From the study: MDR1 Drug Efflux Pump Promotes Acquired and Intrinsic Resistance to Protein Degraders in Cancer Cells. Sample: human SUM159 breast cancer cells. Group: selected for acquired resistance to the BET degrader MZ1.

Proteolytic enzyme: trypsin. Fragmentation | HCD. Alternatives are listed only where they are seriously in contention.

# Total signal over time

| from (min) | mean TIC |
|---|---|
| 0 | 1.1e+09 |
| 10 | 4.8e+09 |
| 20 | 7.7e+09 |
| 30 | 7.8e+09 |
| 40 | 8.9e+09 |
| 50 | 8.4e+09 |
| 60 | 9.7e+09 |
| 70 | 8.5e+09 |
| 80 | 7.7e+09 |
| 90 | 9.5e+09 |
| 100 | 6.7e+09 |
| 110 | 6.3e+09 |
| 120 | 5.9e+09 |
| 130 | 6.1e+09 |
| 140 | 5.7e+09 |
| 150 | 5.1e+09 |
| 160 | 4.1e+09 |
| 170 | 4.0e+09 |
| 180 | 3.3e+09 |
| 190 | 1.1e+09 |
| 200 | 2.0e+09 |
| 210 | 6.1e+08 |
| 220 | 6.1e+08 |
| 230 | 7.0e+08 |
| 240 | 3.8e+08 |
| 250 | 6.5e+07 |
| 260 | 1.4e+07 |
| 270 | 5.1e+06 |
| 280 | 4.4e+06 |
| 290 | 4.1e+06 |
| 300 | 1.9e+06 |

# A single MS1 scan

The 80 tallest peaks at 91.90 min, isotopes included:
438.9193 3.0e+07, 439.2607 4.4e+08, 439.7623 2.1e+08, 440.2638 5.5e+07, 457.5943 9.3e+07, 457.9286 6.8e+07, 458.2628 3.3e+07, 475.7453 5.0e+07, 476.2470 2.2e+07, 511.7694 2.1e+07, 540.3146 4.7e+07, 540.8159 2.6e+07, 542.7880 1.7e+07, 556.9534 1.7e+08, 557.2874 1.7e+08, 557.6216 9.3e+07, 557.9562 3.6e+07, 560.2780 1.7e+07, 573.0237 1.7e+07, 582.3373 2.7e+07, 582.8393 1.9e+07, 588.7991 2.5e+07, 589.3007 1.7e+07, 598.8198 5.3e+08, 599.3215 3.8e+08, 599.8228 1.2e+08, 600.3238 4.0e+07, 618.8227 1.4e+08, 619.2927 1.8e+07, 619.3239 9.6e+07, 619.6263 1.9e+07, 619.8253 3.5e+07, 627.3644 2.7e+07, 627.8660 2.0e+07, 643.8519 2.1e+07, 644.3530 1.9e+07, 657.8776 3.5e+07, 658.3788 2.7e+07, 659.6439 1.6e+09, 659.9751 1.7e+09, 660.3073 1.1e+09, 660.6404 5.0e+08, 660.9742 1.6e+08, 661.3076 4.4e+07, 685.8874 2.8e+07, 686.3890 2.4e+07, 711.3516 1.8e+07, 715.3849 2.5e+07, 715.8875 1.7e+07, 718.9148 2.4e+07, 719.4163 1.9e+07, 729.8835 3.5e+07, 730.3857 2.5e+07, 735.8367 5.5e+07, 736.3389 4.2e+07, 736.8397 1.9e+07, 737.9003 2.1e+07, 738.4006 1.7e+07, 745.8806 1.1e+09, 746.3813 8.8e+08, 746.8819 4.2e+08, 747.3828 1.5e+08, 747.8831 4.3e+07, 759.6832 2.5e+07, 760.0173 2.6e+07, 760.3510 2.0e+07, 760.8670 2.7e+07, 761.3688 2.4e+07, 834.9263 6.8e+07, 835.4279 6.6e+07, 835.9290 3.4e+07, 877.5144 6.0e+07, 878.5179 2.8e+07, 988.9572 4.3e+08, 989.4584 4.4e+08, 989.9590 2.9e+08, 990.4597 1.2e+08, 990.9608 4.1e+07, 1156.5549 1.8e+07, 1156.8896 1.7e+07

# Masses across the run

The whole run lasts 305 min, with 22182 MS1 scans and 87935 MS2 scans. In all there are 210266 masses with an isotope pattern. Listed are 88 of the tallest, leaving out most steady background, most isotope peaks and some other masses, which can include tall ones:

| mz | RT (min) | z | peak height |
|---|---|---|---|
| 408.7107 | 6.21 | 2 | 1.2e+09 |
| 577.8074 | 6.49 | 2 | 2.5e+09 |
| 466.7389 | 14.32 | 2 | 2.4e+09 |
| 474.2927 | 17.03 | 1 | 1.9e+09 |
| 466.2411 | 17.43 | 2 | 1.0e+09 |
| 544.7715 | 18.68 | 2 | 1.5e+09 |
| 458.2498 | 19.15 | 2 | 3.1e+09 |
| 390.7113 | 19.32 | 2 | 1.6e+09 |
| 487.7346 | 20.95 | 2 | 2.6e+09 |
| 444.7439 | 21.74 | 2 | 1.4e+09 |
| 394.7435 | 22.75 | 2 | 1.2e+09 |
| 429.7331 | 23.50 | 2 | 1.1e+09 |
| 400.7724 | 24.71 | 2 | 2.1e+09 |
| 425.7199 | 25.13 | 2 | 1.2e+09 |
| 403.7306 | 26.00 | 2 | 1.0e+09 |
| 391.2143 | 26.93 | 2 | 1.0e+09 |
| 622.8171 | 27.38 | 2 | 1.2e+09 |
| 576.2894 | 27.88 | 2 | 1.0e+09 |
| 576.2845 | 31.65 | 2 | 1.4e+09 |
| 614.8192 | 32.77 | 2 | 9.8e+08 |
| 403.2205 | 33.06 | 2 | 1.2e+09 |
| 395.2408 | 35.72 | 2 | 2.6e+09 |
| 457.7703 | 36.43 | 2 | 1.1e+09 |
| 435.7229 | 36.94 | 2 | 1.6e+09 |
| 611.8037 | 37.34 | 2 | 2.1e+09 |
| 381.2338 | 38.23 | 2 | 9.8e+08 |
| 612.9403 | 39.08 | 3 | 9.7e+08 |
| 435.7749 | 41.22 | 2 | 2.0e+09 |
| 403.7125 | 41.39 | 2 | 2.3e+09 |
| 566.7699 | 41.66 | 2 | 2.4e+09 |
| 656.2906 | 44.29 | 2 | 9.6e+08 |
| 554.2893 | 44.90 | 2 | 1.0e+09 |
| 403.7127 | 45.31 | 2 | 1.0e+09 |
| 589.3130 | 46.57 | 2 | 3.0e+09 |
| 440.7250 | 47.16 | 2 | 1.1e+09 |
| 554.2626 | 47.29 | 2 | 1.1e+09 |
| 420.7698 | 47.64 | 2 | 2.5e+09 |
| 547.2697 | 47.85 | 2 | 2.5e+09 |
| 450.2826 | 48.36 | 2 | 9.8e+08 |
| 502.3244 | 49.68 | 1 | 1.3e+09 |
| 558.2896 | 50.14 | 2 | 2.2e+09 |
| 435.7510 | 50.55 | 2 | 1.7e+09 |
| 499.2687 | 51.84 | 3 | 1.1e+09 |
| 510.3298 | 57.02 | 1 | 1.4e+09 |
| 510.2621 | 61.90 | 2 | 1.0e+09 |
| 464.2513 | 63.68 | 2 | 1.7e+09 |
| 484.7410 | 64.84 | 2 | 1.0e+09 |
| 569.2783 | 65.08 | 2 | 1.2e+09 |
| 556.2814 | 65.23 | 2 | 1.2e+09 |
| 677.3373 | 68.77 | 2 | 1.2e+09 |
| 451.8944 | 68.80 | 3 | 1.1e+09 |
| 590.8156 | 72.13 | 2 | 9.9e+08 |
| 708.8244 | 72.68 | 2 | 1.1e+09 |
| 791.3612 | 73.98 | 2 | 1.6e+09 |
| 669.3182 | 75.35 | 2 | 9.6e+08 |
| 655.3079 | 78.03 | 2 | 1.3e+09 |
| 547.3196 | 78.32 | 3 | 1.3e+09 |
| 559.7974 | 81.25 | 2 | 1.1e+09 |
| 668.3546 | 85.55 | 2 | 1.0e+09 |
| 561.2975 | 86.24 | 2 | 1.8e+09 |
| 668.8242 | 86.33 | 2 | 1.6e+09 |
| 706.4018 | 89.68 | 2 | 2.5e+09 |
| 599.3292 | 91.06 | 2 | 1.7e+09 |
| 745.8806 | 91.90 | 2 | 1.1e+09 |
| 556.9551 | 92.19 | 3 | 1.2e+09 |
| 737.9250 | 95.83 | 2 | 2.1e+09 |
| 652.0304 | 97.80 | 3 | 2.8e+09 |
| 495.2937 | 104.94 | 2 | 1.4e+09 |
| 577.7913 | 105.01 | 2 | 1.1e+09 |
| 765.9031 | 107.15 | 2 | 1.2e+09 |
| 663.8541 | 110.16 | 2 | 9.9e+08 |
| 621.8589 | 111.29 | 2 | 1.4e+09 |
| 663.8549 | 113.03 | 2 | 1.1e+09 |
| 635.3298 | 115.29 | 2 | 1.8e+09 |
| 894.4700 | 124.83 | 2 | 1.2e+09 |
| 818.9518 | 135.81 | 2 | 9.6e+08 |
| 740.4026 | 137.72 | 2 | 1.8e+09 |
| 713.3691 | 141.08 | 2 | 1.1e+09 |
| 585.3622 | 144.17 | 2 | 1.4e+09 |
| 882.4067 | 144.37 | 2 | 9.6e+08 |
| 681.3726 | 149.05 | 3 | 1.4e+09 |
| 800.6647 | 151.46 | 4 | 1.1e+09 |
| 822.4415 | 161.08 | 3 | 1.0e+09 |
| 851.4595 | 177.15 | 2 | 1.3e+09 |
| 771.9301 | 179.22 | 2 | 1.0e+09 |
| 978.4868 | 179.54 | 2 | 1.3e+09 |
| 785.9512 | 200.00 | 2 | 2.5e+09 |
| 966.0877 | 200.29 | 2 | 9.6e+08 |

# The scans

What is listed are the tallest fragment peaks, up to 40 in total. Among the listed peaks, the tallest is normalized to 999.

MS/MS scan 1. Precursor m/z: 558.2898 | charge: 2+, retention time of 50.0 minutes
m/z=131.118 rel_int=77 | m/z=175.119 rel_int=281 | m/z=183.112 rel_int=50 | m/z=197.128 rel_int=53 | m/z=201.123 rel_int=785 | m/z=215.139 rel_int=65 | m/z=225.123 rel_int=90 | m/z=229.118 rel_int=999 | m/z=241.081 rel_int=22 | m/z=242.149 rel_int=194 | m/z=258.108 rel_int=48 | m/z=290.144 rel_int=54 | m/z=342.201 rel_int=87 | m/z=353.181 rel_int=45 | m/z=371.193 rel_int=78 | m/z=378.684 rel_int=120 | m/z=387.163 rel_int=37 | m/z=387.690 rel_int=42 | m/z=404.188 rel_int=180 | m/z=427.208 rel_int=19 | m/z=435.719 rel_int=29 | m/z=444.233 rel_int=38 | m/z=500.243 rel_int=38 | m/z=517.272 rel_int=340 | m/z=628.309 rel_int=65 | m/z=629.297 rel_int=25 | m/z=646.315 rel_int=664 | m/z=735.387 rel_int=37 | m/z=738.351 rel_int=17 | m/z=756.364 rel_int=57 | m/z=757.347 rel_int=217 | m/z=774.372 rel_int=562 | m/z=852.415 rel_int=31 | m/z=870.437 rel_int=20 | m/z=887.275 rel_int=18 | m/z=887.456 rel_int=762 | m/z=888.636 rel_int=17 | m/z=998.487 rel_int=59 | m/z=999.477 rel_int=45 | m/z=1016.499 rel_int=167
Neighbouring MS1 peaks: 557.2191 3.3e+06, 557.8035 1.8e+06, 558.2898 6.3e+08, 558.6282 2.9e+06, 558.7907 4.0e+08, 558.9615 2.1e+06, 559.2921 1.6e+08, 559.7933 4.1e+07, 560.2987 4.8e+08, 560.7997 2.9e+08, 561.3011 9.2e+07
Candidate: VELQELNDR
Certainty: 0.99
Other possibilities: none
From: Vimentin (VIM, P08670) (or a close relative)
Assigned peaks:
y1: 175.119
a2: 201.123
b2: 229.118
internal-LQ: 242.149
internal-QE: 258.108
y2: 290.144
b3: 342.201
internal-ELQ-H2O: 353.181
internal-ELQ: 371.193
y6-H2O^2: 378.684
y3-NH3: 387.163
y6^2: 387.690
y3: 404.188
y7-NH3^2: 435.719
y7^2: 444.233
y4-NH3: 500.243
y4: 517.272
y5-H2O: 628.309
y5: 646.315
y6-H2O: 756.364
y6-NH3: 757.347
y6: 774.372
y7-NH3: 870.437
y7: 887.456
y8-H2O: 998.487
y8-NH3: 999.477
y8: 1016.499

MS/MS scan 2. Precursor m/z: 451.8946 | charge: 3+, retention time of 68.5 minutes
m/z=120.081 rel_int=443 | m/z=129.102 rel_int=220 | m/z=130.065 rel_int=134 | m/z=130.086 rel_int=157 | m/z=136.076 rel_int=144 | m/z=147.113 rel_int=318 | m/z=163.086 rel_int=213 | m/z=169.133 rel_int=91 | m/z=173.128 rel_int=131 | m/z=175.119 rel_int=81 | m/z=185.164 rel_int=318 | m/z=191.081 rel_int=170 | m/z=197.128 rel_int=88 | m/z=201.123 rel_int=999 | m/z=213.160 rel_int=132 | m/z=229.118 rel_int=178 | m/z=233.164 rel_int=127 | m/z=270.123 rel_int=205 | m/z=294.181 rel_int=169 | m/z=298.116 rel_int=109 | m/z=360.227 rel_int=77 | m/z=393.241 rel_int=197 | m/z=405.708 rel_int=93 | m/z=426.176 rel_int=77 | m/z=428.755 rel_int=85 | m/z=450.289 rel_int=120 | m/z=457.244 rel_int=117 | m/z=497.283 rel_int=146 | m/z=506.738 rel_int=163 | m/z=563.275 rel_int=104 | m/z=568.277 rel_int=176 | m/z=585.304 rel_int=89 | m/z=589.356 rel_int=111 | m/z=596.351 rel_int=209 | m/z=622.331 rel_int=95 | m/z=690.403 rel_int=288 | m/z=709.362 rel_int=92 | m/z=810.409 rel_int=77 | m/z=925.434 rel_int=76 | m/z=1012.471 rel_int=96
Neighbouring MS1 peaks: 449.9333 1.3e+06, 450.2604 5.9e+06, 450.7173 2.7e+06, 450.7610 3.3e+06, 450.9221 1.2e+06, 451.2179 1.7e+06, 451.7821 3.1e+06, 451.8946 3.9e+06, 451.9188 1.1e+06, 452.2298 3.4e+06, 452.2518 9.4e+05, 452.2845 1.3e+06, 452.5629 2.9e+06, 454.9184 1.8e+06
Candidate: DIISDTSGDFRK
Certainty: 0.99
Other possibilities: none
From: Annexin A2 (ANXA2, P07355) (or a close relative)
Assigned peaks:
imm(F): 120.081
y1-H2O: 129.102
y1-NH3: 130.086
y1: 147.113
a2: 201.123
b2: 229.118
y7^2: 405.708
y9^2: 506.738
y10^2: 563.275
y5: 622.331
y6: 709.362
y7: 810.409
y8: 925.434
y9: 1012.471

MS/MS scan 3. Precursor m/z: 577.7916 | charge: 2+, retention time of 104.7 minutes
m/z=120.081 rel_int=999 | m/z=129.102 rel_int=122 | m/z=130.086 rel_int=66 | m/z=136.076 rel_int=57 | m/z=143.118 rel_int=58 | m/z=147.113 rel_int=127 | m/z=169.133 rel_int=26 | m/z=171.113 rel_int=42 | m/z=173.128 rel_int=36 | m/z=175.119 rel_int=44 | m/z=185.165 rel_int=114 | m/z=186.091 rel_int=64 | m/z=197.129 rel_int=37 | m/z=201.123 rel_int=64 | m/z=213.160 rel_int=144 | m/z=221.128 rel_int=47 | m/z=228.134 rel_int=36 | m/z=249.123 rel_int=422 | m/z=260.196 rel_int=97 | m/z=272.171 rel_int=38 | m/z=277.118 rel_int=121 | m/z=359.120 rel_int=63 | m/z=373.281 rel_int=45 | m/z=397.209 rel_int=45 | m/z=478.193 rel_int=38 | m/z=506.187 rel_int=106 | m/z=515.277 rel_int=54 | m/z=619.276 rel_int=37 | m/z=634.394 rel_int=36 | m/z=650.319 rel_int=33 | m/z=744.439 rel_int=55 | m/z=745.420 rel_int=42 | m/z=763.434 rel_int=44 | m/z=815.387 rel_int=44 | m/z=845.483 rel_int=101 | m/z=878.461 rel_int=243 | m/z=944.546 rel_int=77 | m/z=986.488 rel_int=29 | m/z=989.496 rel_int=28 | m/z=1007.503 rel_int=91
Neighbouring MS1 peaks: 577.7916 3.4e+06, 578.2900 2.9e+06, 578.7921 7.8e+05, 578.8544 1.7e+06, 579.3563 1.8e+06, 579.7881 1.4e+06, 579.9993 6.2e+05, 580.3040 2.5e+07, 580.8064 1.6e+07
Candidate: FEDENFILK
Certainty: 0.99
Other possibilities: none
From: Peptidyl-prolyl cis-trans isomerase A (PPIA, P62937)
Assigned peaks:
imm(F): 120.081
y1-H2O: 129.102
y1-NH3: 130.086
y1: 147.113
a2: 249.123
y2: 260.196
b2: 277.118
internal-DEN: 359.120
y3: 373.281
internal-DENF: 506.187
y5: 634.394
y6-H2O: 745.420
y6: 763.434
y7: 878.461
y8-H2O: 989.496
y8: 1007.503

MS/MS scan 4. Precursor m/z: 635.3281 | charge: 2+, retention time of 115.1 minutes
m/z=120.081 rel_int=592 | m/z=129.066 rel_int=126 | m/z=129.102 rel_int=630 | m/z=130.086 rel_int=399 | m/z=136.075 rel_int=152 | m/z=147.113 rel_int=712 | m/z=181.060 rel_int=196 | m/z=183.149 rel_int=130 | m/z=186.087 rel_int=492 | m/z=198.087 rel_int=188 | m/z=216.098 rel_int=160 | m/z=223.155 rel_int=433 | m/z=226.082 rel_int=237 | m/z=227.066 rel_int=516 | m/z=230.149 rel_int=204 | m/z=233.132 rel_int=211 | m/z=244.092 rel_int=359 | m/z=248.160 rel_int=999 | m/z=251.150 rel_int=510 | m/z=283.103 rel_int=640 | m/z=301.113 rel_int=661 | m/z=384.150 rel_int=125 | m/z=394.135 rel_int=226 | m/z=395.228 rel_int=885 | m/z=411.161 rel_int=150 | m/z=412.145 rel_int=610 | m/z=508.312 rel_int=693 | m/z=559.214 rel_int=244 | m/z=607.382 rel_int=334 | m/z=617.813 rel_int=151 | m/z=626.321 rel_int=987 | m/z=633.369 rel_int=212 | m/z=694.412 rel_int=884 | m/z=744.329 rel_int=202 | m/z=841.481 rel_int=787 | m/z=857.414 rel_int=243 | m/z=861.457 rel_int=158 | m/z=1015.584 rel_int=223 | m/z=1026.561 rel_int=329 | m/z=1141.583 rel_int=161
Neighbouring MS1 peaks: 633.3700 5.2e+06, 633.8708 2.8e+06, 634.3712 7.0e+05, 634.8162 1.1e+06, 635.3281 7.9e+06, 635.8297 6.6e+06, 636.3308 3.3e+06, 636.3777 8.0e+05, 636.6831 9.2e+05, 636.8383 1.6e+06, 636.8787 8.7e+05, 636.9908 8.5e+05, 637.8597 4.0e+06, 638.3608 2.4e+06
Candidate: QDGQFSVLFTK
Certainty: 0.99
Other possibilities: none
From: Alpha-2-HS-glycoprotein (AHSG, P12763, Bos taurus), a common contaminant
Assigned peaks:
imm(F): 120.081
y1-H2O: 129.102
y1-NH3: 130.086
y1: 147.113
internal-GQ: 186.087
a2: 216.098
b2-H2O: 226.082
b2-NH3: 227.066
y2-H2O: 230.149
b2: 244.092
y2: 248.160
b3-H2O: 283.103
b3: 301.113
y3: 395.228
b4-H2O: 411.161
b4-NH3: 412.145
y4: 508.312
b5-NH3: 559.214
y5: 607.382
precursor-H2O^2: 626.321
y6: 694.412
b7-H2O: 744.329
y7: 841.481
b8-H2O: 857.414
y9: 1026.561
y10: 1141.583

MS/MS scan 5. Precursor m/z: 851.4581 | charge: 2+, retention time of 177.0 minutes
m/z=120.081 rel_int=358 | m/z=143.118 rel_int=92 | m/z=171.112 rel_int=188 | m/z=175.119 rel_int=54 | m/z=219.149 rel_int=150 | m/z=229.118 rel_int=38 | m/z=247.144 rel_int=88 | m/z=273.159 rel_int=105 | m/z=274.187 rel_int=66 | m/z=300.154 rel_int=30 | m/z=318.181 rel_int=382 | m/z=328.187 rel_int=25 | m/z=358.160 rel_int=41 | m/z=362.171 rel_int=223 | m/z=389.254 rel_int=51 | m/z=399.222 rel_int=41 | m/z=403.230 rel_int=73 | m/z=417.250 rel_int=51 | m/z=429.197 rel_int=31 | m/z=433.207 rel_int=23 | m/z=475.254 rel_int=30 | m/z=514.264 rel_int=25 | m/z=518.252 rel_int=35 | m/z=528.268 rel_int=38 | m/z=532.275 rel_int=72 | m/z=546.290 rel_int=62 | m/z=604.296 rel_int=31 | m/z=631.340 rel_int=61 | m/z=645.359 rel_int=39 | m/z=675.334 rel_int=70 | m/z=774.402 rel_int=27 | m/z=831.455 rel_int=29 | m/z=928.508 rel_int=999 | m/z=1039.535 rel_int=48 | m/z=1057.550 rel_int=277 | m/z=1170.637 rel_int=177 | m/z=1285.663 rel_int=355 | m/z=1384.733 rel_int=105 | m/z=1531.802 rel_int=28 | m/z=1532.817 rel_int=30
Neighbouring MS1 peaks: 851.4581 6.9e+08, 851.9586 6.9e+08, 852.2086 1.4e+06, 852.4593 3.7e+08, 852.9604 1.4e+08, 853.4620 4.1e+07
Candidate: AVFVDLEPTVIDEVR
Certainty: 0.99
Other possibilities: none
From: Tubulin alpha-1A chain (TUBA1A, Q71U36) (or a close relative)
Assigned peaks:
imm(F): 120.081
a2: 143.118
b2: 171.112
y1: 175.119
internal-VF-CO: 219.149
internal-DL: 229.118
internal-VF: 247.144
y2: 274.187
b3: 318.181
internal-VDL: 328.187
internal-DLE: 358.160
internal-FVD: 362.171
a4: 389.254
y3: 403.230
b4: 417.250
internal-FVDL: 475.254
b5-H2O: 514.264
y4: 518.252
b5: 532.275
y5: 631.340
b6: 645.359
b7: 774.402
y7: 831.455
y8: 928.508
y9-H2O: 1039.535
y9: 1057.550
y10: 1170.637
y11: 1285.663
y12: 1384.733
y13: 1531.802
y13+i: 1532.817

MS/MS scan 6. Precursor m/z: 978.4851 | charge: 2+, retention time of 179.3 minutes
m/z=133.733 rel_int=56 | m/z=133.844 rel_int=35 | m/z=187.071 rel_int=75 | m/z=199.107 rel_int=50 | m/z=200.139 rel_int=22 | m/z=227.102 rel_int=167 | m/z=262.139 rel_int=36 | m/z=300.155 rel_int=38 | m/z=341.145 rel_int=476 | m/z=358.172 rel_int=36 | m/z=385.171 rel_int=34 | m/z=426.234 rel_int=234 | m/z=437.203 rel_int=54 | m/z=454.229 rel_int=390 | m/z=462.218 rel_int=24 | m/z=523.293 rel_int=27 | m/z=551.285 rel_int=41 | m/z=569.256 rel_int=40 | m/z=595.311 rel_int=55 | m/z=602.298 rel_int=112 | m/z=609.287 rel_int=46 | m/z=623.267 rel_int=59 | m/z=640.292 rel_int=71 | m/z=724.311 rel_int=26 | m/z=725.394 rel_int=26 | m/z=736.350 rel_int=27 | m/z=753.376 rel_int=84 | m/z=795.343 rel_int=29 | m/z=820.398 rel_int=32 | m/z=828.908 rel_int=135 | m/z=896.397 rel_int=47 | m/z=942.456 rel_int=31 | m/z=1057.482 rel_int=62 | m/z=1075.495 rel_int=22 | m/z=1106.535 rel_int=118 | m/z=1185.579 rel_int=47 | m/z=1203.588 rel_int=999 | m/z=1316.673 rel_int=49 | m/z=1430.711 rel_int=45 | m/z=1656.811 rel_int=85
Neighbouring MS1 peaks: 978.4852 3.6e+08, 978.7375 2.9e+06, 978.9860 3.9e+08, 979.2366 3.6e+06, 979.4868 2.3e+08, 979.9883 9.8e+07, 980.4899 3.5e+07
Candidate: DAIPENLPPLTADFAEDK
Certainty: 0.99
Other possibilities: none
From: Albumin (ALB, P02769, Bos taurus), a common contaminant
Assigned peaks:
b2: 187.071
internal-PE-CO: 199.107
internal-PE: 227.102
y2: 262.139
b3: 300.155
internal-PEN: 341.145
internal-IPEN: 454.229
y4: 462.218
internal-PENLP: 551.285
internal-PPLTAD: 595.311
y11^2: 602.298
y5: 609.287
b6-NH3: 623.267
b6: 640.292
y6: 724.311
b7-NH3: 736.350
b7: 753.376
y7: 795.343
y15-NH3^2: 820.398
y15^2: 828.908
y8: 896.397
y10: 1106.535
y11-H2O: 1185.579
y11: 1203.588
y12: 1316.673
y13: 1430.711
y15: 1656.811

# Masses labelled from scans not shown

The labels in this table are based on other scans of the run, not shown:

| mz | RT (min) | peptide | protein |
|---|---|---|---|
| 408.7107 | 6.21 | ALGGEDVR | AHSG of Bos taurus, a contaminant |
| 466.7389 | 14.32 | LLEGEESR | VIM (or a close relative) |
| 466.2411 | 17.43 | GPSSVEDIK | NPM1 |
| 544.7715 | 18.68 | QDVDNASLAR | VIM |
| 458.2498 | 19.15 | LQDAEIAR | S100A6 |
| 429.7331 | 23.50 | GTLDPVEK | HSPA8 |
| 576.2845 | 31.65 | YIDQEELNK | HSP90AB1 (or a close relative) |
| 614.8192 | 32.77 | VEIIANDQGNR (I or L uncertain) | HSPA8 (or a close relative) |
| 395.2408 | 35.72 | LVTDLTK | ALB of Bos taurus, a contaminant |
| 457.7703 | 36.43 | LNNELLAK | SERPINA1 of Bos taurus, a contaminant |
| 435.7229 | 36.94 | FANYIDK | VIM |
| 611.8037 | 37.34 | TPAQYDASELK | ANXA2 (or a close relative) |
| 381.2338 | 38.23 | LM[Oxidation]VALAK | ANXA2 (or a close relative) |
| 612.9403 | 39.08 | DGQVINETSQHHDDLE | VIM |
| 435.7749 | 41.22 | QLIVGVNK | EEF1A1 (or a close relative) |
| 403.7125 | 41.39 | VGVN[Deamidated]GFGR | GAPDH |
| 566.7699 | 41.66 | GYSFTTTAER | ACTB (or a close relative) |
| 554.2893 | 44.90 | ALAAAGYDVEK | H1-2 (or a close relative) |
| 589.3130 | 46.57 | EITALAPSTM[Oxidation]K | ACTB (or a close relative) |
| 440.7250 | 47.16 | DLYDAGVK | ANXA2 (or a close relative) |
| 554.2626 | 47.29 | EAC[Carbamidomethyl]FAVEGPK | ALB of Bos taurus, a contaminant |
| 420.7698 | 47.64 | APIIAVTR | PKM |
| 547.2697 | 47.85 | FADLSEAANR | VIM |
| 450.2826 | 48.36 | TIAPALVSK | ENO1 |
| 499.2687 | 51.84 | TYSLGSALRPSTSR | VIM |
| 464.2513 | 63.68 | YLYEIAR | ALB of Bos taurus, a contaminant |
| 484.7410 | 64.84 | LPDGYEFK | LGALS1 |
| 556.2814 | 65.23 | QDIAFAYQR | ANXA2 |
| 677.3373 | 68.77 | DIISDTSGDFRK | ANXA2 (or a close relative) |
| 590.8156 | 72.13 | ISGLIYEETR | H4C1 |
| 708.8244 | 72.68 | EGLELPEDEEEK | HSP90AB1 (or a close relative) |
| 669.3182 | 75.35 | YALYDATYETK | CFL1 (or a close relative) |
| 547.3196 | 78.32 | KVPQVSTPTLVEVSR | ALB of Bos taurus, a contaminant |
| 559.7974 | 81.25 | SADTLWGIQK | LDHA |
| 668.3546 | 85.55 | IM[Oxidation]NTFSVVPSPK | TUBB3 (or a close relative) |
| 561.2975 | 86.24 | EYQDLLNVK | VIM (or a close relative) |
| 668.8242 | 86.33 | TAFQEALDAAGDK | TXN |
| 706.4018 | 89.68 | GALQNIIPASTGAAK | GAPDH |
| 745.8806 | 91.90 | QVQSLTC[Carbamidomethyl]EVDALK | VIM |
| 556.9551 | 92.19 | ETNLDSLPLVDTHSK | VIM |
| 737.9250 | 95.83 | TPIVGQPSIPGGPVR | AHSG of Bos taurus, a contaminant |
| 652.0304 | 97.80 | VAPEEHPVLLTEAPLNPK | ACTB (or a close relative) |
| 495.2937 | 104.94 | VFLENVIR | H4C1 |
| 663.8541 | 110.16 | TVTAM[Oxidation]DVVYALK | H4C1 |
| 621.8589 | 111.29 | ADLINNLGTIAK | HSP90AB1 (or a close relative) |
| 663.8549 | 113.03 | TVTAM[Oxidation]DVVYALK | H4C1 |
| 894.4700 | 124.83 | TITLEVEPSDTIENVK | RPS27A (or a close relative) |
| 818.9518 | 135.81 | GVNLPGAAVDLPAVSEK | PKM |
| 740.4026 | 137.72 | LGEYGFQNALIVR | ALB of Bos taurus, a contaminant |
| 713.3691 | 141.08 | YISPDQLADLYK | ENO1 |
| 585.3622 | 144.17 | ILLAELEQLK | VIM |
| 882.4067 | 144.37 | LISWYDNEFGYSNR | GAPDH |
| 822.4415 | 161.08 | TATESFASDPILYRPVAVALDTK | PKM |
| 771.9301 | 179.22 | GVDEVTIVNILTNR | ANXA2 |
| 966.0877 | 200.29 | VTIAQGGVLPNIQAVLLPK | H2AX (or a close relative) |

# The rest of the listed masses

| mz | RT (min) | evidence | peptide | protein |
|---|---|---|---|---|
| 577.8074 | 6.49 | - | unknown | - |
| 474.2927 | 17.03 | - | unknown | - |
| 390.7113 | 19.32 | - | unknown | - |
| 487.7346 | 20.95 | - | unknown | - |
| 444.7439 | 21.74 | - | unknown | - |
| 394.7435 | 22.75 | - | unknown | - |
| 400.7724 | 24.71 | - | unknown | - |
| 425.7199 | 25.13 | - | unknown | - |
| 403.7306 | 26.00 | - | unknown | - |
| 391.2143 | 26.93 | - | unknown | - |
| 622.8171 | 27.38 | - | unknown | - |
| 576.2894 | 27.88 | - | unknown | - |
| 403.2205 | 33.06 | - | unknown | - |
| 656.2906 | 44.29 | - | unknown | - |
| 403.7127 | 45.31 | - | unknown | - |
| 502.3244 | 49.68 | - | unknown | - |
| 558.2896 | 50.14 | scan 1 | VELQELNDR | VIM (or a close relative) |
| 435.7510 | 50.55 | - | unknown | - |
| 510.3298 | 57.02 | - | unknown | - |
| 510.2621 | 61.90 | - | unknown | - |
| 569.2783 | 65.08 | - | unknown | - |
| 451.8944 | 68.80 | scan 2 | DIISDTSGDFRK | ANXA2 (or a close relative) |
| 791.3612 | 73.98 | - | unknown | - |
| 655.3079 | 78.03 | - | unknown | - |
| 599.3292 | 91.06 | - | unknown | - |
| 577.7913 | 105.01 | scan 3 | FEDENFILK | PPIA |
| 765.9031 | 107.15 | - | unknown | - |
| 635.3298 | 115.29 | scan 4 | QDGQFSVLFTK | AHSG of Bos taurus, a contaminant |
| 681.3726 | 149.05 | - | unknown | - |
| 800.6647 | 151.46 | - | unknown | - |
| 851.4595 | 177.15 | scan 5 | AVFVDLEPTVIDEVR | TUBA1A (or a close relative) |
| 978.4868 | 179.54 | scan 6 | DAIPENLPPLTADFAEDK | ALB of Bos taurus, a contaminant |
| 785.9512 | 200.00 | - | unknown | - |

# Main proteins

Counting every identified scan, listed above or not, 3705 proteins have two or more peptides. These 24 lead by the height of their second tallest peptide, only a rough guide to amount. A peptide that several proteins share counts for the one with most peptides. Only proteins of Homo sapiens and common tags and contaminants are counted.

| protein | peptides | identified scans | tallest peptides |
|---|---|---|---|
| Actin, cytoplasmic 1 (ACTB, P60709) | 36 | 209 | 4.1e+09 3.0e+09 2.8e+09 |
| Vimentin (VIM, P08670) | 51 | 353 | 2.5e+09 2.4e+09 2.2e+09 |
| Glyceraldehyde-3-phosphate dehydrogenase (GAPDH, P04406) | 33 | 311 | 2.5e+09 2.3e+09 2.0e+09 |
| Albumin (ALB, P02769, Bos taurus), a common contaminant | 52 | 226 | 2.6e+09 2.2e+09 2.1e+09 |
| Elongation factor 1-alpha 1 (EEF1A1, P68104) (or a close relative) | 31 | 115 | 2.5e+09 2.0e+09 1.7e+09 |
| Pyruvate kinase PKM (PKM, P14618) | 43 | 228 | 2.5e+09 1.9e+09 1.2e+09 |
| Alpha-2-HS-glycoprotein (AHSG, P12763, Bos taurus), a common contaminant | 12 | 88 | 2.1e+09 1.8e+09 1.2e+09 |
| Heat shock protein HSP 90-beta (HSP90AB1, P08238) | 40 | 117 | 1.4e+09 1.4e+09 1.3e+09 |
| Histone H4 (H4C1, P62805) | 11 | 58 | 1.4e+09 1.4e+09 1.1e+09 |
| Tubulin alpha-1A chain (TUBA1A, Q71U36) (or a close relative) | 26 | 113 | 1.5e+09 1.3e+09 1.1e+09 |
| Annexin A2 (ANXA2, P07355) | 31 | 106 | 2.1e+09 1.2e+09 1.2e+09 |
| Ubiquitin-ribosomal protein eS31 fusion protein (RPS27A, P62979) | 8 | 24 | 1.2e+09 1.2e+09 6.6e+08 |
| Histone H1.2 (H1-2, P16403) | 9 | 11 | 1.3e+09 1.0e+09 3.2e+08 |
| Alpha-enolase (ENO1, P06733) | 29 | 178 | 1.1e+09 9.8e+08 7.3e+08 |
| Heat shock cognate 71 kDa protein (HSPA8, P11142) | 32 | 108 | 1.1e+09 9.8e+08 9.5e+08 |
| L-lactate dehydrogenase A chain (LDHA, P00338) | 20 | 97 | 1.1e+09 9.7e+08 8.8e+08 |
| Alpha-1-antiproteinase (SERPINA1, P34955, Bos taurus), a common contaminant | 20 | 94 | 1.1e+09 9.6e+08 9.2e+08 |
| Histone H2AX (H2AX, P16104) | 8 | 41 | 2.6e+09 9.6e+08 6.7e+08 |
| Tubulin beta-3 chain (TUBB3, Q13509) | 28 | 100 | 1.0e+09 9.1e+08 8.4e+08 |
| Peptidyl-prolyl cis-trans isomerase A (PPIA, P62937) | 11 | 72 | 1.1e+09 8.7e+08 7.3e+08 |
| Keratin, type I cytoskeletal 18 (KRT18, P05783) | 33 | 119 | 1.4e+09 8.6e+08 8.5e+08 |
| Elongation factor 2 (EEF2, P13639) | 58 | 167 | 9.3e+08 8.0e+08 7.4e+08 |
| Galectin-1 (LGALS1, P09382) | 12 | 56 | 1.0e+09 7.9e+08 4.2e+08 |
| Keratin, type II cytoskeletal 8 (KRT8, P05787) | 32 | 88 | 7.8e+08 7.5e+08 5.7e+08 |

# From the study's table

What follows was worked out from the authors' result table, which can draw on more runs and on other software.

Proteome of MZ1-resistant versus parental SUM159 human breast cancer cells (1 to 366 of 1464)

MZ1 is a PROTAC that links a BET bromodomain ligand to a VHL E3 ligase binder, so that BRD4 and related proteins are tagged for proteasomal degradation. SUM159 breast cancer cells were kept under MZ1 exposure until a resistant population emerged, and its whole-cell proteome was compared with that of the parental cells.

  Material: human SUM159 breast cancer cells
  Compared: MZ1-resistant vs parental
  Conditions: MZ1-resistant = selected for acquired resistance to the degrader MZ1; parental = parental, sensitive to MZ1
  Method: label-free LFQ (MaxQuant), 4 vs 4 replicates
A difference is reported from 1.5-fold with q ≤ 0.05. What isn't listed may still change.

Of 5185 proteins compared, 699 were higher and 765 lower in “MZ1-resistant” than in “parental”.

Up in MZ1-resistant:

| gene name | protein name | factor |
| --- | --- | --- |
| EPB41L3 | Band 4.1-like protein 3 | 250× |
| PAGE2/PAGE2B | P antigen family member 2 | 140× |
| FHL1 | Four and a half LIM domains protein 1 | 34× |
| L1CAM | Neural cell adhesion molecule L1 | 26× |
| ABCB1 | ATP-dependent translocase ABCB1 | 22× |
| ADIRF | Adipogenesis regulatory factor | 21× |
| CPA4 | Carboxypeptidase A4 | 20× |
| SPANXA1 | Sperm protein associated with the nucleus on the X chromosome A | 16× |
| CD9 | CD9 antigen | 16× |
| MMP1 | Interstitial collagenase | 15× |
| DPYSL3 | Dihydropyrimidinase-related protein 3 | 12× |
| PAPSS2 | Bifunctional 3'-phosphoadenosine 5'-phosphosulfate synthase 2 | 12× |
| RTN1 | Reticulon-1 | 12× |
| DOP1B | Protein DOP1B | 11× |
| TOM1L2 | TOM1-like protein 2 | 9.7× |
| TLN2 | Talin-2 | 9.6× |
| MAGEC1 | Melanoma-associated antigen C1 | 8.7× |
| CRISPLD2 | Cysteine-rich secretory protein LCCL domain-containing 2 | 8.6× |
| SERPINB2 | Plasminogen activator inhibitor 2 | 8× |
| DHRS2 | Dehydrogenase/reductase SDR family member 2, mitochondrial | 7.7× |
| BPHL | Serine hydrolase BPHL | 7.5× |
| ARRDC1 | Arrestin domain-containing protein 1 | 7.5× |
| GSN | Gelsolin | 7.4× |
| TIMP1 | Metalloproteinase inhibitor 1 | 7.2× |
| HABP2 | Factor VII-activating protease | 7.1× |
| HUS1 | Checkpoint protein HUS1 | 7× |
| UBAP1 | Ubiquitin-associated protein 1 | 6.7× |
| CETN2 | Centrin-2 | 6.1× |
| CAPG | Macrophage-capping protein | 5.8× |
| FRMD4B | FERM domain-containing protein 4B | 5.8× |
| MPP1 | 55 kDa erythrocyte membrane protein | 5.5× |
| CCN2 | CCN family member 2 | 5.4× |
| TAX1BP1 | Tax1-binding protein 1 | 5.3× |
| CKAP2 | Cytoskeleton-associated protein 2 | 5.3× |
| NEDD4L | E3 ubiquitin-protein ligase NEDD4-like | 5.2× |
| CPT1A | Carnitine O-palmitoyltransferase 1, liver isoform | 5× |
| FUNDC2 | FUN14 domain-containing protein 2 | 4.9× |
| KRT8 | Keratin, type II cytoskeletal 8 | 4.8× |
| CXADR | Coxsackievirus and adenovirus receptor | 4.8× |
| DHRS7 | Dehydrogenase/reductase SDR family member 7 | 4.6× |
| MYO5A | Unconventional myosin-Va | 4.6× |
| VAT1L | Synaptic vesicle membrane protein VAT-1 homolog-like | 4.3× |
| SYNM | Synemin | 4.3× |
| EPB41L1 | Band 4.1-like protein 1 | 4.2× |
| CCNDBP1 | Cyclin-D1-binding protein 1 | 4.2× |
| DBT | Lipoamide acyltransferase component of branched-chain alpha-keto acid dehydrogenase complex, mitochondrial | 4.2× |
| DDAH1 | N(G),N(G)-dimethylarginine dimethylaminohydrolase 1 | 4.2× |
| CNN3 | Calponin-3 | 3.8× |
| PARN | Poly(A)-specific ribonuclease PARN | 3.8× |
| ITGB4 | Integrin beta-4 | 3.8× |
| ARL15 | ADP-ribosylation factor-like protein 15 | 3.8× |
| CLEC3B | Tetranectin | 3.8× |
| LSR | Lipolysis-stimulated lipoprotein receptor | 3.8× |
| ABCD1 | ATP-binding cassette sub-family D member 1 | 3.8× |
| SYTL2 | Synaptotagmin-like protein 2 | 3.8× |
| PLEKHA5 | Pleckstrin homology domain-containing family A member 5 | 3.7× |
| PEG10 | Retrotransposon-derived protein PEG10 | 3.7× |
| EPB41L5 | Band 4.1-like protein 5 | 3.7× |
| L2HGDH | L-2-hydroxyglutarate dehydrogenase, mitochondrial | 3.6× |
| LASP1 | LIM and SH3 domain protein 1 | 3.6× |
| PLAT | Tissue-type plasminogen activator | 3.5× |
| STX3 | Syntaxin-3 | 3.5× |
| DIAPH3 | Protein diaphanous homolog 3 | 3.4× |
| EPHA2 | Ephrin type-A receptor 2 | 3.3× |
| MECP2 | Methyl-CpG-binding protein 2 | 3.3× |
| PEX19 | Peroxisomal biogenesis factor 19 | 3.3× |
| DOCK9 | Dedicator of cytokinesis protein 9 | 3.3× |
| ACAA2 | 3-ketoacyl-CoA thiolase, mitochondrial | 3.3× |
| S100A10 | Protein S100-A10 | 3.2× |
| CRIP2 | Cysteine-rich protein 2 | 3.2× |
| ATG4B | Cysteine protease ATG4B | 3.1× |
| CCN1 | CCN family member 1 | 3.1× |
| TJP2 | Tight junction protein 2 | 3× |
| RBBP5 | Retinoblastoma-binding protein 5 | 3× |
| AHNAK2 | Protein AHNAK2 | 3× |
| STXBP1 | Syntaxin-binding protein 1 | 3× |
| GDI1 | Rab GDP dissociation inhibitor alpha | 2.9× |
| SEMA7A | Semaphorin-7A | 2.9× |
| CAP2 | Adenylyl cyclase-associated protein 2 | 2.9× |
| CYP1A1 | Cytochrome P450 1A1 | 2.9× |
| STX12 | Syntaxin-12 | 2.9× |
| RASAL2 | Ras GTPase-activating protein nGAP | 2.9× |
| NQO1 | NAD(P)H dehydrogenase [quinone] 1 | 2.9× |
| HACD3 | Very-long-chain (3R)-3-hydroxyacyl-CoA dehydratase 3 | 2.9× |
| KRT18 | Keratin, type I cytoskeletal 18 | 2.8× |
| SDSL | Serine dehydratase-like | 2.8× |
| TJP1 | Tight junction protein 1 | 2.8× |
| FBXL8 | F-box/LRR-repeat protein 8 | 2.8× |
| POLE4 | DNA polymerase epsilon subunit 4 | 2.8× |
| ITPR2 | Inositol 1,4,5-trisphosphate-gated calcium channel ITPR2 | 2.8× |
| GNAI1 | Guanine nucleotide-binding protein G(i) subunit alpha-1 | 2.8× |
| FLNA | Filamin-A | 2.8× |
| TES | Testin | 2.8× |
| GNS | N-acetylglucosamine-6-sulfatase | 2.8× |
| MTM1 | Myotubularin | 2.8× |
| CCDC32 | Coiled-coil domain-containing protein 32 | 2.8× |
| CAMK4 | Calcium/calmodulin-dependent protein kinase type IV | 2.8× |
| EPB41L2 | Band 4.1-like protein 2 | 2.8× |
| VAMP7 | Vesicle-associated membrane protein 7 | 2.7× |
| BCAP31 | B-cell receptor-associated protein 31 | 2.7× |
| TXNRD1 | Thioredoxin reductase 1, cytoplasmic | 2.7× |
| ORMDL1/ORMDL2 | ORM1-like protein 1 | 2.7× |
| MCAM | Cell surface glycoprotein MUC18 | 2.7× |
| NT5C2 | Cytosolic purine 5'-nucleotidase | 2.7× |
| SLC12A2 | Solute carrier family 12 member 2 | 2.7× |
| MYADM | Myeloid-associated differentiation marker | 2.7× |
| NPC2 | NPC intracellular cholesterol transporter 2 | 2.7× |
| NT5E | 5'-nucleotidase | 2.7× |
| RRM2 | Ribonucleoside-diphosphate reductase subunit M2 | 2.7× |
| CCZ1/CCZ1B | Vacuolar fusion protein CCZ1 homolog | 2.6× |
| FAM50A | Protein FAM50A | 2.6× |
| GSTK1 | Glutathione S-transferase kappa 1 | 2.6× |
| FNBP1 | Formin-binding protein 1 | 2.6× |
| CSPG4 | Chondroitin sulfate proteoglycan 4 | 2.6× |
| GPATCH1 | G patch domain-containing protein 1 | 2.6× |
| SERPINE1 | Plasminogen activator inhibitor 1 | 2.6× |
| PARP12 | Protein mono-ADP-ribosyltransferase PARP12 | 2.6× |
| HEBP1 | Heme-binding protein 1 | 2.6× |
| NAXD | ATP-dependent (S)-NAD(P)H-hydrate dehydratase | 2.6× |
| ARK2N | Protein ARK2N | 2.6× |
| RRAS2 | Ras-related protein R-Ras2 | 2.5× |
| STK10 | Serine/threonine-protein kinase 10 | 2.5× |
| MYO1E | Unconventional myosin-Ie | 2.5× |
| PALM2AKAP2 | PALM2-AKAP2 fusion protein | 2.5× |
| HSDL2 | Hydroxysteroid dehydrogenase-like protein 2 | 2.5× |
| TUBB3 | Tubulin beta-3 chain | 2.5× |
| PNPLA2 | Patatin-like phospholipase domain-containing protein 2 | 2.5× |
| BRAT1 | Integrator complex assembly factor BRAT1 | 2.5× |
| STK39 | STE20/SPS1-related proline-alanine-rich protein kinase | 2.4× |
| MAP1LC3B/MAP1LC3B2 | Microtubule-associated protein 1 light chain 3 beta | 2.4× |
| TIMELESS | Protein timeless homolog | 2.4× |
| SLC2A3/SLC2A14 | Solute carrier family 2, facilitated glucose transporter member 3 | 2.4× |
| SH3BGRL3 | SH3 domain-binding glutamic acid-rich-like protein 3 | 2.4× |
| TNPO2 | Transportin-2 | 2.4× |
| ACADVL | Very long-chain specific acyl-CoA dehydrogenase, mitochondrial | 2.4× |
| POLB | DNA polymerase beta | 2.4× |
| TIGAR | Fructose-2,6-bisphosphatase TIGAR | 2.4× |
| DHRS7B | Dehydrogenase/reductase SDR family member 7B | 2.4× |
| CDCA3 | Cell division cycle-associated protein 3 | 2.4× |
| TP53I3 | Quinone oxidoreductase PIG3 | 2.4× |
| SIAE | Sialate O-acetylesterase | 2.4× |
| ABR | Active breakpoint cluster region-related protein | 2.4× |
| G6PD | Glucose-6-phosphate 1-dehydrogenase | 2.4× |
| ACTB | Actin, cytoplasmic 1 | 2.4× |
| AAMDC | Mth938 domain-containing protein | 2.4× |
| ACOT7 | Cytosolic acyl coenzyme A thioester hydrolase | 2.4× |
| ARHGAP17 | Rho GTPase-activating protein 17 | 2.4× |

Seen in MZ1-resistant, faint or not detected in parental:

| gene | description | replicates detected |
| --- | --- | --- |
| GPNMB | Transmembrane glycoprotein NMB | 4/4 |
| AKAP12 | A-kinase anchor protein 12 | 4/4 |
| PPP1R12C | Protein phosphatase 1 regulatory subunit 12C | 4/4 |
| GLIPR2 | Golgi-associated plant pathogenesis-related protein 1 | 4/4 |
| TTF2 | Transcription termination factor 2 | 4/4 |
| CYSRT1 | Cysteine-rich tail protein 1 | 4/4 |
| DYNLT3 | Dynein light chain Tctex-type 3 | 4/4 |
| AFAP1L2 | Actin filament-associated protein 1-like 2 | 4/4 |
| CDKN2A/CDKN2B | Cyclin-dependent kinase inhibitor 2A | 4/4 |
| FXN | Frataxin, mitochondrial | 4/4 |
| PLXDC2 | Plexin domain-containing protein 2 | 4/4 |
| WIPF2 | WAS/WASL-interacting protein family member 2 | 4/4 |
| PKP2 | Plakophilin-2 | 4/4 |
| PDE5A | cGMP-specific 3',5'-cyclic phosphodiesterase | 4/4 |
| GLT8D2 | Glycosyltransferase 8 domain-containing protein 2 | 4/4 |
| ABHD17B | Alpha/beta hydrolase domain-containing protein 17B | 4/4 |
| PEAK1 | Inactive tyrosine-protein kinase PEAK1 | 4/4 |
| ENDOD1 | Endonuclease domain-containing 1 protein | 4/4 |
| OIP5 | Protein Mis18-beta | 4/4 |
| CORO2B | Coronin-2B | 4/4 |
| ZZEF1 | Zinc finger ZZ-type and EF-hand domain-containing protein 1 | 4/4 |
| ANKIB1 | Ankyrin repeat and IBR domain-containing protein 1 | 4/4 |
| CRTC2 | CREB-regulated transcription coactivator 2 | 4/4 |
| DIP2A/DIP2C | Disco-interacting protein 2 homolog A | 4/4 |
| MCOLN1 | Mucolipin-1 | 4/4 |
| GDAP2 | Ganglioside-induced differentiation-associated protein 2 | 4/4 |
| SORL1 | Sortilin-related receptor | 4/4 |
| DDX4 | Probable ATP-dependent RNA helicase DDX4 | 4/4 |

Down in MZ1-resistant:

| gene | description | factor |
| --- | --- | --- |
| TYMP | Thymidine phosphorylase | 250× |
| S100A3 | Protein S100-A3 | 42× |
| S100A2 | Protein S100-A2 | 38× |
| PLA2G4A | Cytosolic phospholipase A2 | 26× |
| H2AC20/H2AC18 | Histone H2A type 2-C | 23× |
| MEST | Mesoderm-specific transcript homolog protein | 23× |
| SYNE2 | Nesprin-2 | 20× |
| COL8A1 | Collagen alpha-1(VIII) chain | 16× |
| MOCOS | Molybdenum cofactor sulfurase | 15× |
| P3H3 | Prolyl 3-hydroxylase 3 | 15× |
| COL7A1 | Collagen alpha-1(VII) chain | 14× |
| NRP2 | Neuropilin-2 | 13× |
| MSMO1 | Methylsterol monooxygenase 1 | 12× |
| TGFB1I1 | Transforming growth factor beta-1-induced transcript 1 protein | 11× |
| CDH6 | Cadherin-6 | 8.9× |
| AKR1C2 | Aldo-keto reductase family 1 member C2 | 8.1× |
| LCP1 | Plastin-2 | 8.1× |
| ABCB6 | ATP-binding cassette sub-family B member 6 | 7.3× |
| PHGDH | D-3-phosphoglycerate dehydrogenase | 7.3× |
| AASS | Alpha-aminoadipic semialdehyde synthase, mitochondrial | 7.2× |
| BABAM2 | BRISC and BRCA1-A complex member 2 | 7× |
| RAB3D | Ras-related protein Rab-3D | 6.9× |
| ACY1 | Aminoacylase-1 | 6.8× |
| KIRREL1 | Kin of IRRE-like protein 1 | 6.7× |
| CHRAC1 | Chromatin accessibility complex protein 1 | 6.7× |
| NT5DC2 | 5'-nucleotidase domain-containing protein 2 | 6.4× |
| GALNT5 | Polypeptide N-acetylgalactosaminyltransferase 5 | 6.3× |
| C3 | Complement C3 | 6.2× |
| PARP9 | Protein mono-ADP-ribosyltransferase PARP9 | 6× |
| EIF1B | Eukaryotic translation initiation factor 1b | 5.9× |
| FMNL3 | Formin-like protein 3 | 5.9× |
| SAP18 | Histone deacetylase complex subunit SAP18 | 5.8× |
| BRD4 | Bromodomain-containing protein 4 | 5.8× |
| STXBP2 | Syntaxin-binding protein 2 | 5.8× |
| HSPG2 | Basement membrane-specific heparan sulfate proteoglycan core protein | 5.7× |
| HIGD1A | HIG1 domain family member 1A, mitochondrial | 5.6× |
| PAAT | ATPase PAAT | 5.6× |
| CASP1 | Caspase-1 | 5.6× |
| PDCD2L | Programmed cell death protein 2-like | 5.5× |
| H3C15 | Histone H3.2 | 5.5× |
| FKBP11 | Peptidyl-prolyl cis-trans isomerase FKBP11 | 5.5× |
| IFT46 | Intraflagellar transport protein 46 homolog | 5.4× |
| FN1 | Fibronectin | 5.3× |
| OCIAD2 | OCIA domain-containing protein 2 | 5.3× |
| SLC25A15 | Mitochondrial ornithine transporter 1 | 5.3× |
| SLC7A1 | High affinity cationic amino acid transporter 1 | 5.2× |
| EPPK1 | Epiplakin | 5.1× |
| INTS3 | Integrator complex subunit 3 | 5× |
| SCD | Stearoyl-CoA desaturase | 5× |
| ISOC2 | Isochorismatase domain-containing protein 2 | 4.9× |
| STK11IP | Serine/threonine-protein kinase 11-interacting protein | 4.9× |
| DESI1 | Desumoylating isopeptidase 1 | 4.9× |
| TRIM47 | E3 ubiquitin-protein ligase TRIM47 | 4.8× |
| HMGCS1 | Hydroxymethylglutaryl-CoA synthase, cytoplasmic | 4.8× |
| ATP13A3 | Polyamine-transporting ATPase 13A3 | 4.7× |
| SORBS2 | Sorbin and SH3 domain-containing protein 2 | 4.7× |
| S100A6 | Protein S100-A6 | 4.7× |
| SLC25A32 | Solute carrier family 25 member 32 | 4.7× |
| APOBEC3C | DNA dC->dU-editing enzyme APOBEC-3C | 4.6× |
| CTSS | Cathepsin S | 4.6× |
| CA12 | Carbonic anhydrase 12 | 4.5× |
| DCAF13 | DDB1- and CUL4-associated factor 13 | 4.4× |
| SLIT2 | Slit homolog 2 protein | 4.3× |
| AMD1 | S-adenosylmethionine decarboxylase proenzyme | 4.3× |
| SDR39U1 | Epimerase family protein SDR39U1 | 4.2× |
| MCRIP2 | MAPK regulated corepressor interacting protein 2 | 4.2× |
| NCAM1 | Neural cell adhesion molecule 1 | 4.2× |
| NOA1 | Nitric oxide-associated protein 1 | 4.2× |
| COL6A3 | Collagen alpha-3(VI) chain | 4.2× |
| TGFB2 | Transforming growth factor beta-2 proprotein | 4.1× |
| RPL22L1 | Ribosomal protein eL22-like | 4.1× |
| SUPT20H | Transcription factor SPT20 homolog | 4.1× |
| GBP4 | Guanylate-binding protein 4 | 4.1× |
| INTS14 | Integrator complex subunit 14 | 4.1× |
| SPART | Spartin | 4× |
| DERL1 | Derlin-1 | 4× |
| GSE1 | Genetic suppressor element 1 | 4× |
| ARF1/ARF3 | ADP-ribosylation factor 1 | 4× |
| RASA3 | Ras GTPase-activating protein 3 | 4× |
| CDC20 | Cell division cycle protein 20 homolog | 4× |
| EEF2K | Eukaryotic elongation factor 2 kinase | 3.9× |
| SNCA | Alpha-synuclein | 3.9× |
| AFAP1 | Actin filament-associated protein 1 | 3.9× |
| KYNU | Kynureninase | 3.9× |
| MAPK3 | Mitogen-activated protein kinase 3 | 3.9× |
| TNFAIP8 | Tumor necrosis factor alpha-induced protein 8 | 3.8× |
| LIMCH1 | LIM and calponin homology domains-containing protein 1 | 3.7× |
| PTGR2 | Prostaglandin reductase 2 | 3.7× |
| KBTBD4 | Kelch repeat and BTB domain-containing protein 4 | 3.7× |
| LAMB2 | Laminin subunit beta-2 | 3.6× |
| AGPAT1 | 1-acyl-sn-glycerol-3-phosphate acyltransferase alpha | 3.6× |
| GDF15 | Growth/differentiation factor 15 | 3.5× |
| SLC39A6 | Zinc transporter ZIP6 | 3.5× |
| TMX4 | Thioredoxin-related transmembrane protein 4 | 3.5× |
| GBP2 | Guanylate-binding protein 2 | 3.5× |
| ANXA6 | Annexin A6 | 3.4× |
| LAMB3 | Laminin subunit beta-3 | 3.4× |
| RAP2B | Ras-related protein Rap-2b | 3.4× |
| SELENOM | Selenoprotein M | 3.3× |
| MRPS18B | Small ribosomal subunit protein mS40 | 3.3× |
| SOST | Sclerostin | 3.3× |
| UBE2L6 | Ubiquitin/ISG15-conjugating enzyme E2 L6 | 3.3× |
| RBM7 | RNA-binding protein 7 | 3.2× |
| TMEM14C | Transmembrane protein 14C | 3.2× |
| PXK | PX domain-containing protein kinase-like protein | 3.2× |
| TRMT11 | tRNA (guanine(10)-N(2))-methyltransferase TRMT11 | 3.2× |
| RBM6 | RNA-binding protein 6 | 3.2× |
| GEMIN6 | Gem-associated protein 6 | 3.2× |
| COL6A2 | Collagen alpha-2(VI) chain | 3.1× |
| RELB | Transcription factor RelB | 3.1× |
| SRSF10 | Serine/arginine-rich splicing factor 10 | 3.1× |
| FBXO7 | F-box only protein 7 | 3.1× |
| SERPINH1 | Serpin H1 | 3.1× |
| N4BP1 | NEDD4-binding protein 1 | 3.1× |
| DHCR7 | 7-dehydrocholesterol reductase | 3.1× |
| CUL4A | Cullin-4A | 3.1× |
| THAP11 | THAP domain-containing protein 11 | 3× |
| CA9 | Carbonic anhydrase 9 | 3× |
| CASP3 | Caspase-3 | 2.9× |
| ATR | Serine/threonine-protein kinase ATR | 2.9× |
| MT-ND4 | NADH-ubiquinone oxidoreductase chain 4 | 2.9× |
| PLOD2 | Procollagen-lysine,2-oxoglutarate 5-dioxygenase 2 | 2.9× |
| FDFT1 | Squalene synthase | 2.9× |
| COMMD2 | COMM domain-containing protein 2 | 2.9× |
| PTK7 | Inactive tyrosine-protein kinase 7 | 2.9× |
| FASN | Fatty acid synthase | 2.9× |
| ACSL5 | Long-chain-fatty-acid--CoA ligase 5 | 2.9× |
| TMEM201 | Transmembrane protein 201 | 2.9× |
| MTMR2 | Phosphatidylinositol-3,5-bisphosphate 3-phosphatase MTMR2 | 2.8× |
| SLC4A7 | Sodium bicarbonate cotransporter 3 | 2.8× |
| MTFP1 | Mitochondrial fission process protein 1 | 2.8× |
| GPD2 | Glycerol-3-phosphate dehydrogenase, mitochondrial | 2.8× |
| NT5C | 5'(3')-deoxyribonucleotidase, cytosolic type | 2.8× |
| PKIG | cAMP-dependent protein kinase inhibitor gamma | 2.8× |
| PLXNA1 | Plexin-A1 | 2.8× |
| NFKB1 | Nuclear factor NF-kappa-B p105 subunit | 2.8× |
| C5orf22 | UPF0489 protein C5orf22 | 2.8× |
| TRIM65 | E3 ubiquitin-protein ligase TRIM65 | 2.8× |
| NUDT9 | ADP-ribose pyrophosphatase, mitochondrial | 2.8× |
| SLC39A14 | Metal cation symporter ZIP14 | 2.7× |
| LARP7 | La-related protein 7 | 2.7× |
| B3GLCT | Beta-1,3-glucosyltransferase | 2.7× |
| GPX1 | Glutathione peroxidase 1 | 2.7× |
| BST2 | Bone marrow stromal antigen 2 | 2.7× |
| GLT8D1 | Glycosyltransferase 8 domain-containing protein 1 | 2.7× |
| DOCK10 | Dedicator of cytokinesis protein 10 | 2.7× |
| GPD1L | Glycerol-3-phosphate dehydrogenase 1-like protein | 2.7× |
| RBFOX2/RBFOX3/RBFOX1 | RNA binding protein fox-1 homolog 2 | 2.7× |

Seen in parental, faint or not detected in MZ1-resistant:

| gene name | protein | replicates detected |
| --- | --- | --- |
| VCAM1 | Vascular cell adhesion protein 1 | 4/4 |
| SMARCAD1 | SWI/SNF-related matrix-associated actin-dependent regulator of chromatin subfamily A containing DEAD/H box 1 | 4/4 |
| BACC1 | BPTF-associated chromatin complex component 1 | 4/4 |
| CADM1 | Cell adhesion molecule 1 | 4/4 |
| HLA-E | HLA class I histocompatibility antigen, alpha chain E | 4/4 |
| PRXL2A | Peroxiredoxin-like 2A | 4/4 |
| MCTP2 | Multiple C2 and transmembrane domain-containing protein 2 | 4/4 |
| SEL1L3 | Protein sel-1 homolog 3 | 4/4 |
| GNA15 | Guanine nucleotide-binding protein subunit alpha-15 | 4/4 |
| IFI44 | Interferon-induced protein 44 | 4/4 |
| ASPHD1 | Aspartate beta-hydroxylase domain-containing protein 1 | 4/4 |
| TMEM41A | Transmembrane protein 41A | 4/4 |
| XRCC4 | DNA repair protein XRCC4 | 4/4 |
| EGLN1 | Egl nine homolog 1 | 4/4 |
| RAD17 | Cell cycle checkpoint protein RAD17 | 4/4 |
| RBKS | Ribokinase | 4/4 |
| ARL6 | ADP-ribosylation factor-like protein 6 | 4/4 |
| MYO1D | Unconventional myosin-Id | 4/4 |
| UBL3 | Ubiquitin-like protein 3 | 4/4 |
| PANK3 | Pantothenate kinase 3 | 4/4 |
| ATRN | Attractin | 4/4 |
| SMAD1 | Mothers against decapentaplegic homolog 1 | 4/4 |
| LARP1B | La-related protein 1B | 4/4 |
| POSTN | Periostin | 4/4 |
| CARD16 | Caspase recruitment domain-containing protein 16 | 4/4 |
| CSNK1G3/CSNK1G2 | Casein kinase I isoform gamma-3 | 4/4 |
| AHDC1 | Transcription factor Gibbin | 4/4 |
| CBLB | E3 ubiquitin-protein ligase CBL-B | 4/4 |
| ARHGAP31 | Rho GTPase-activating protein 31 | 4/4 |
| KIAA0319L | Dyslexia-associated protein KIAA0319-like protein | 4/4 |
| DFFB | DNA fragmentation factor subunit beta | 4/4 |
| ZMYND11 | Zinc finger MYND domain-containing protein 11 | 4/4 |
| DIS3L | DIS3-like exonuclease 1 | 4/4 |
| PACC1 | Proton-activated chloride channel | 4/4 |
| SLC26A2 | Sulfate transporter | 4/4 |
| GHDC | GH3 domain-containing protein | 4/4 |
| MTIF3 | Translation initiation factor IF-3, mitochondrial | 4/4 |
| BRD1 | Bromodomain-containing protein 1 | 4/4 |
| PHRF1 | PHD and RING finger domain-containing protein 1 | 4/4 |
| CCNC | Cyclin-C | 4/4 |
| ARAP3 | Arf-GAP with Rho-GAP domain, ANK repeat and PH domain-containing protein 3 | 4/4 |
| ESRRA/ESRRB | Steroid hormone receptor ERR1 | 4/4 |
| WDCP | WD repeat and coiled-coil-containing protein | 4/4 |

The drug efflux pump ABCB1 (MDR1, P-glycoprotein) is about 21-fold higher in the resistant cells, which fits efflux of the degrader. Several cancer/testis antigens (PAGE2, SPANXA1, MAGEC1) are also raised, and histones are lower overall. A population selected over a long period differs from its parent in many ways, so most individual changes need not be linked to resistance.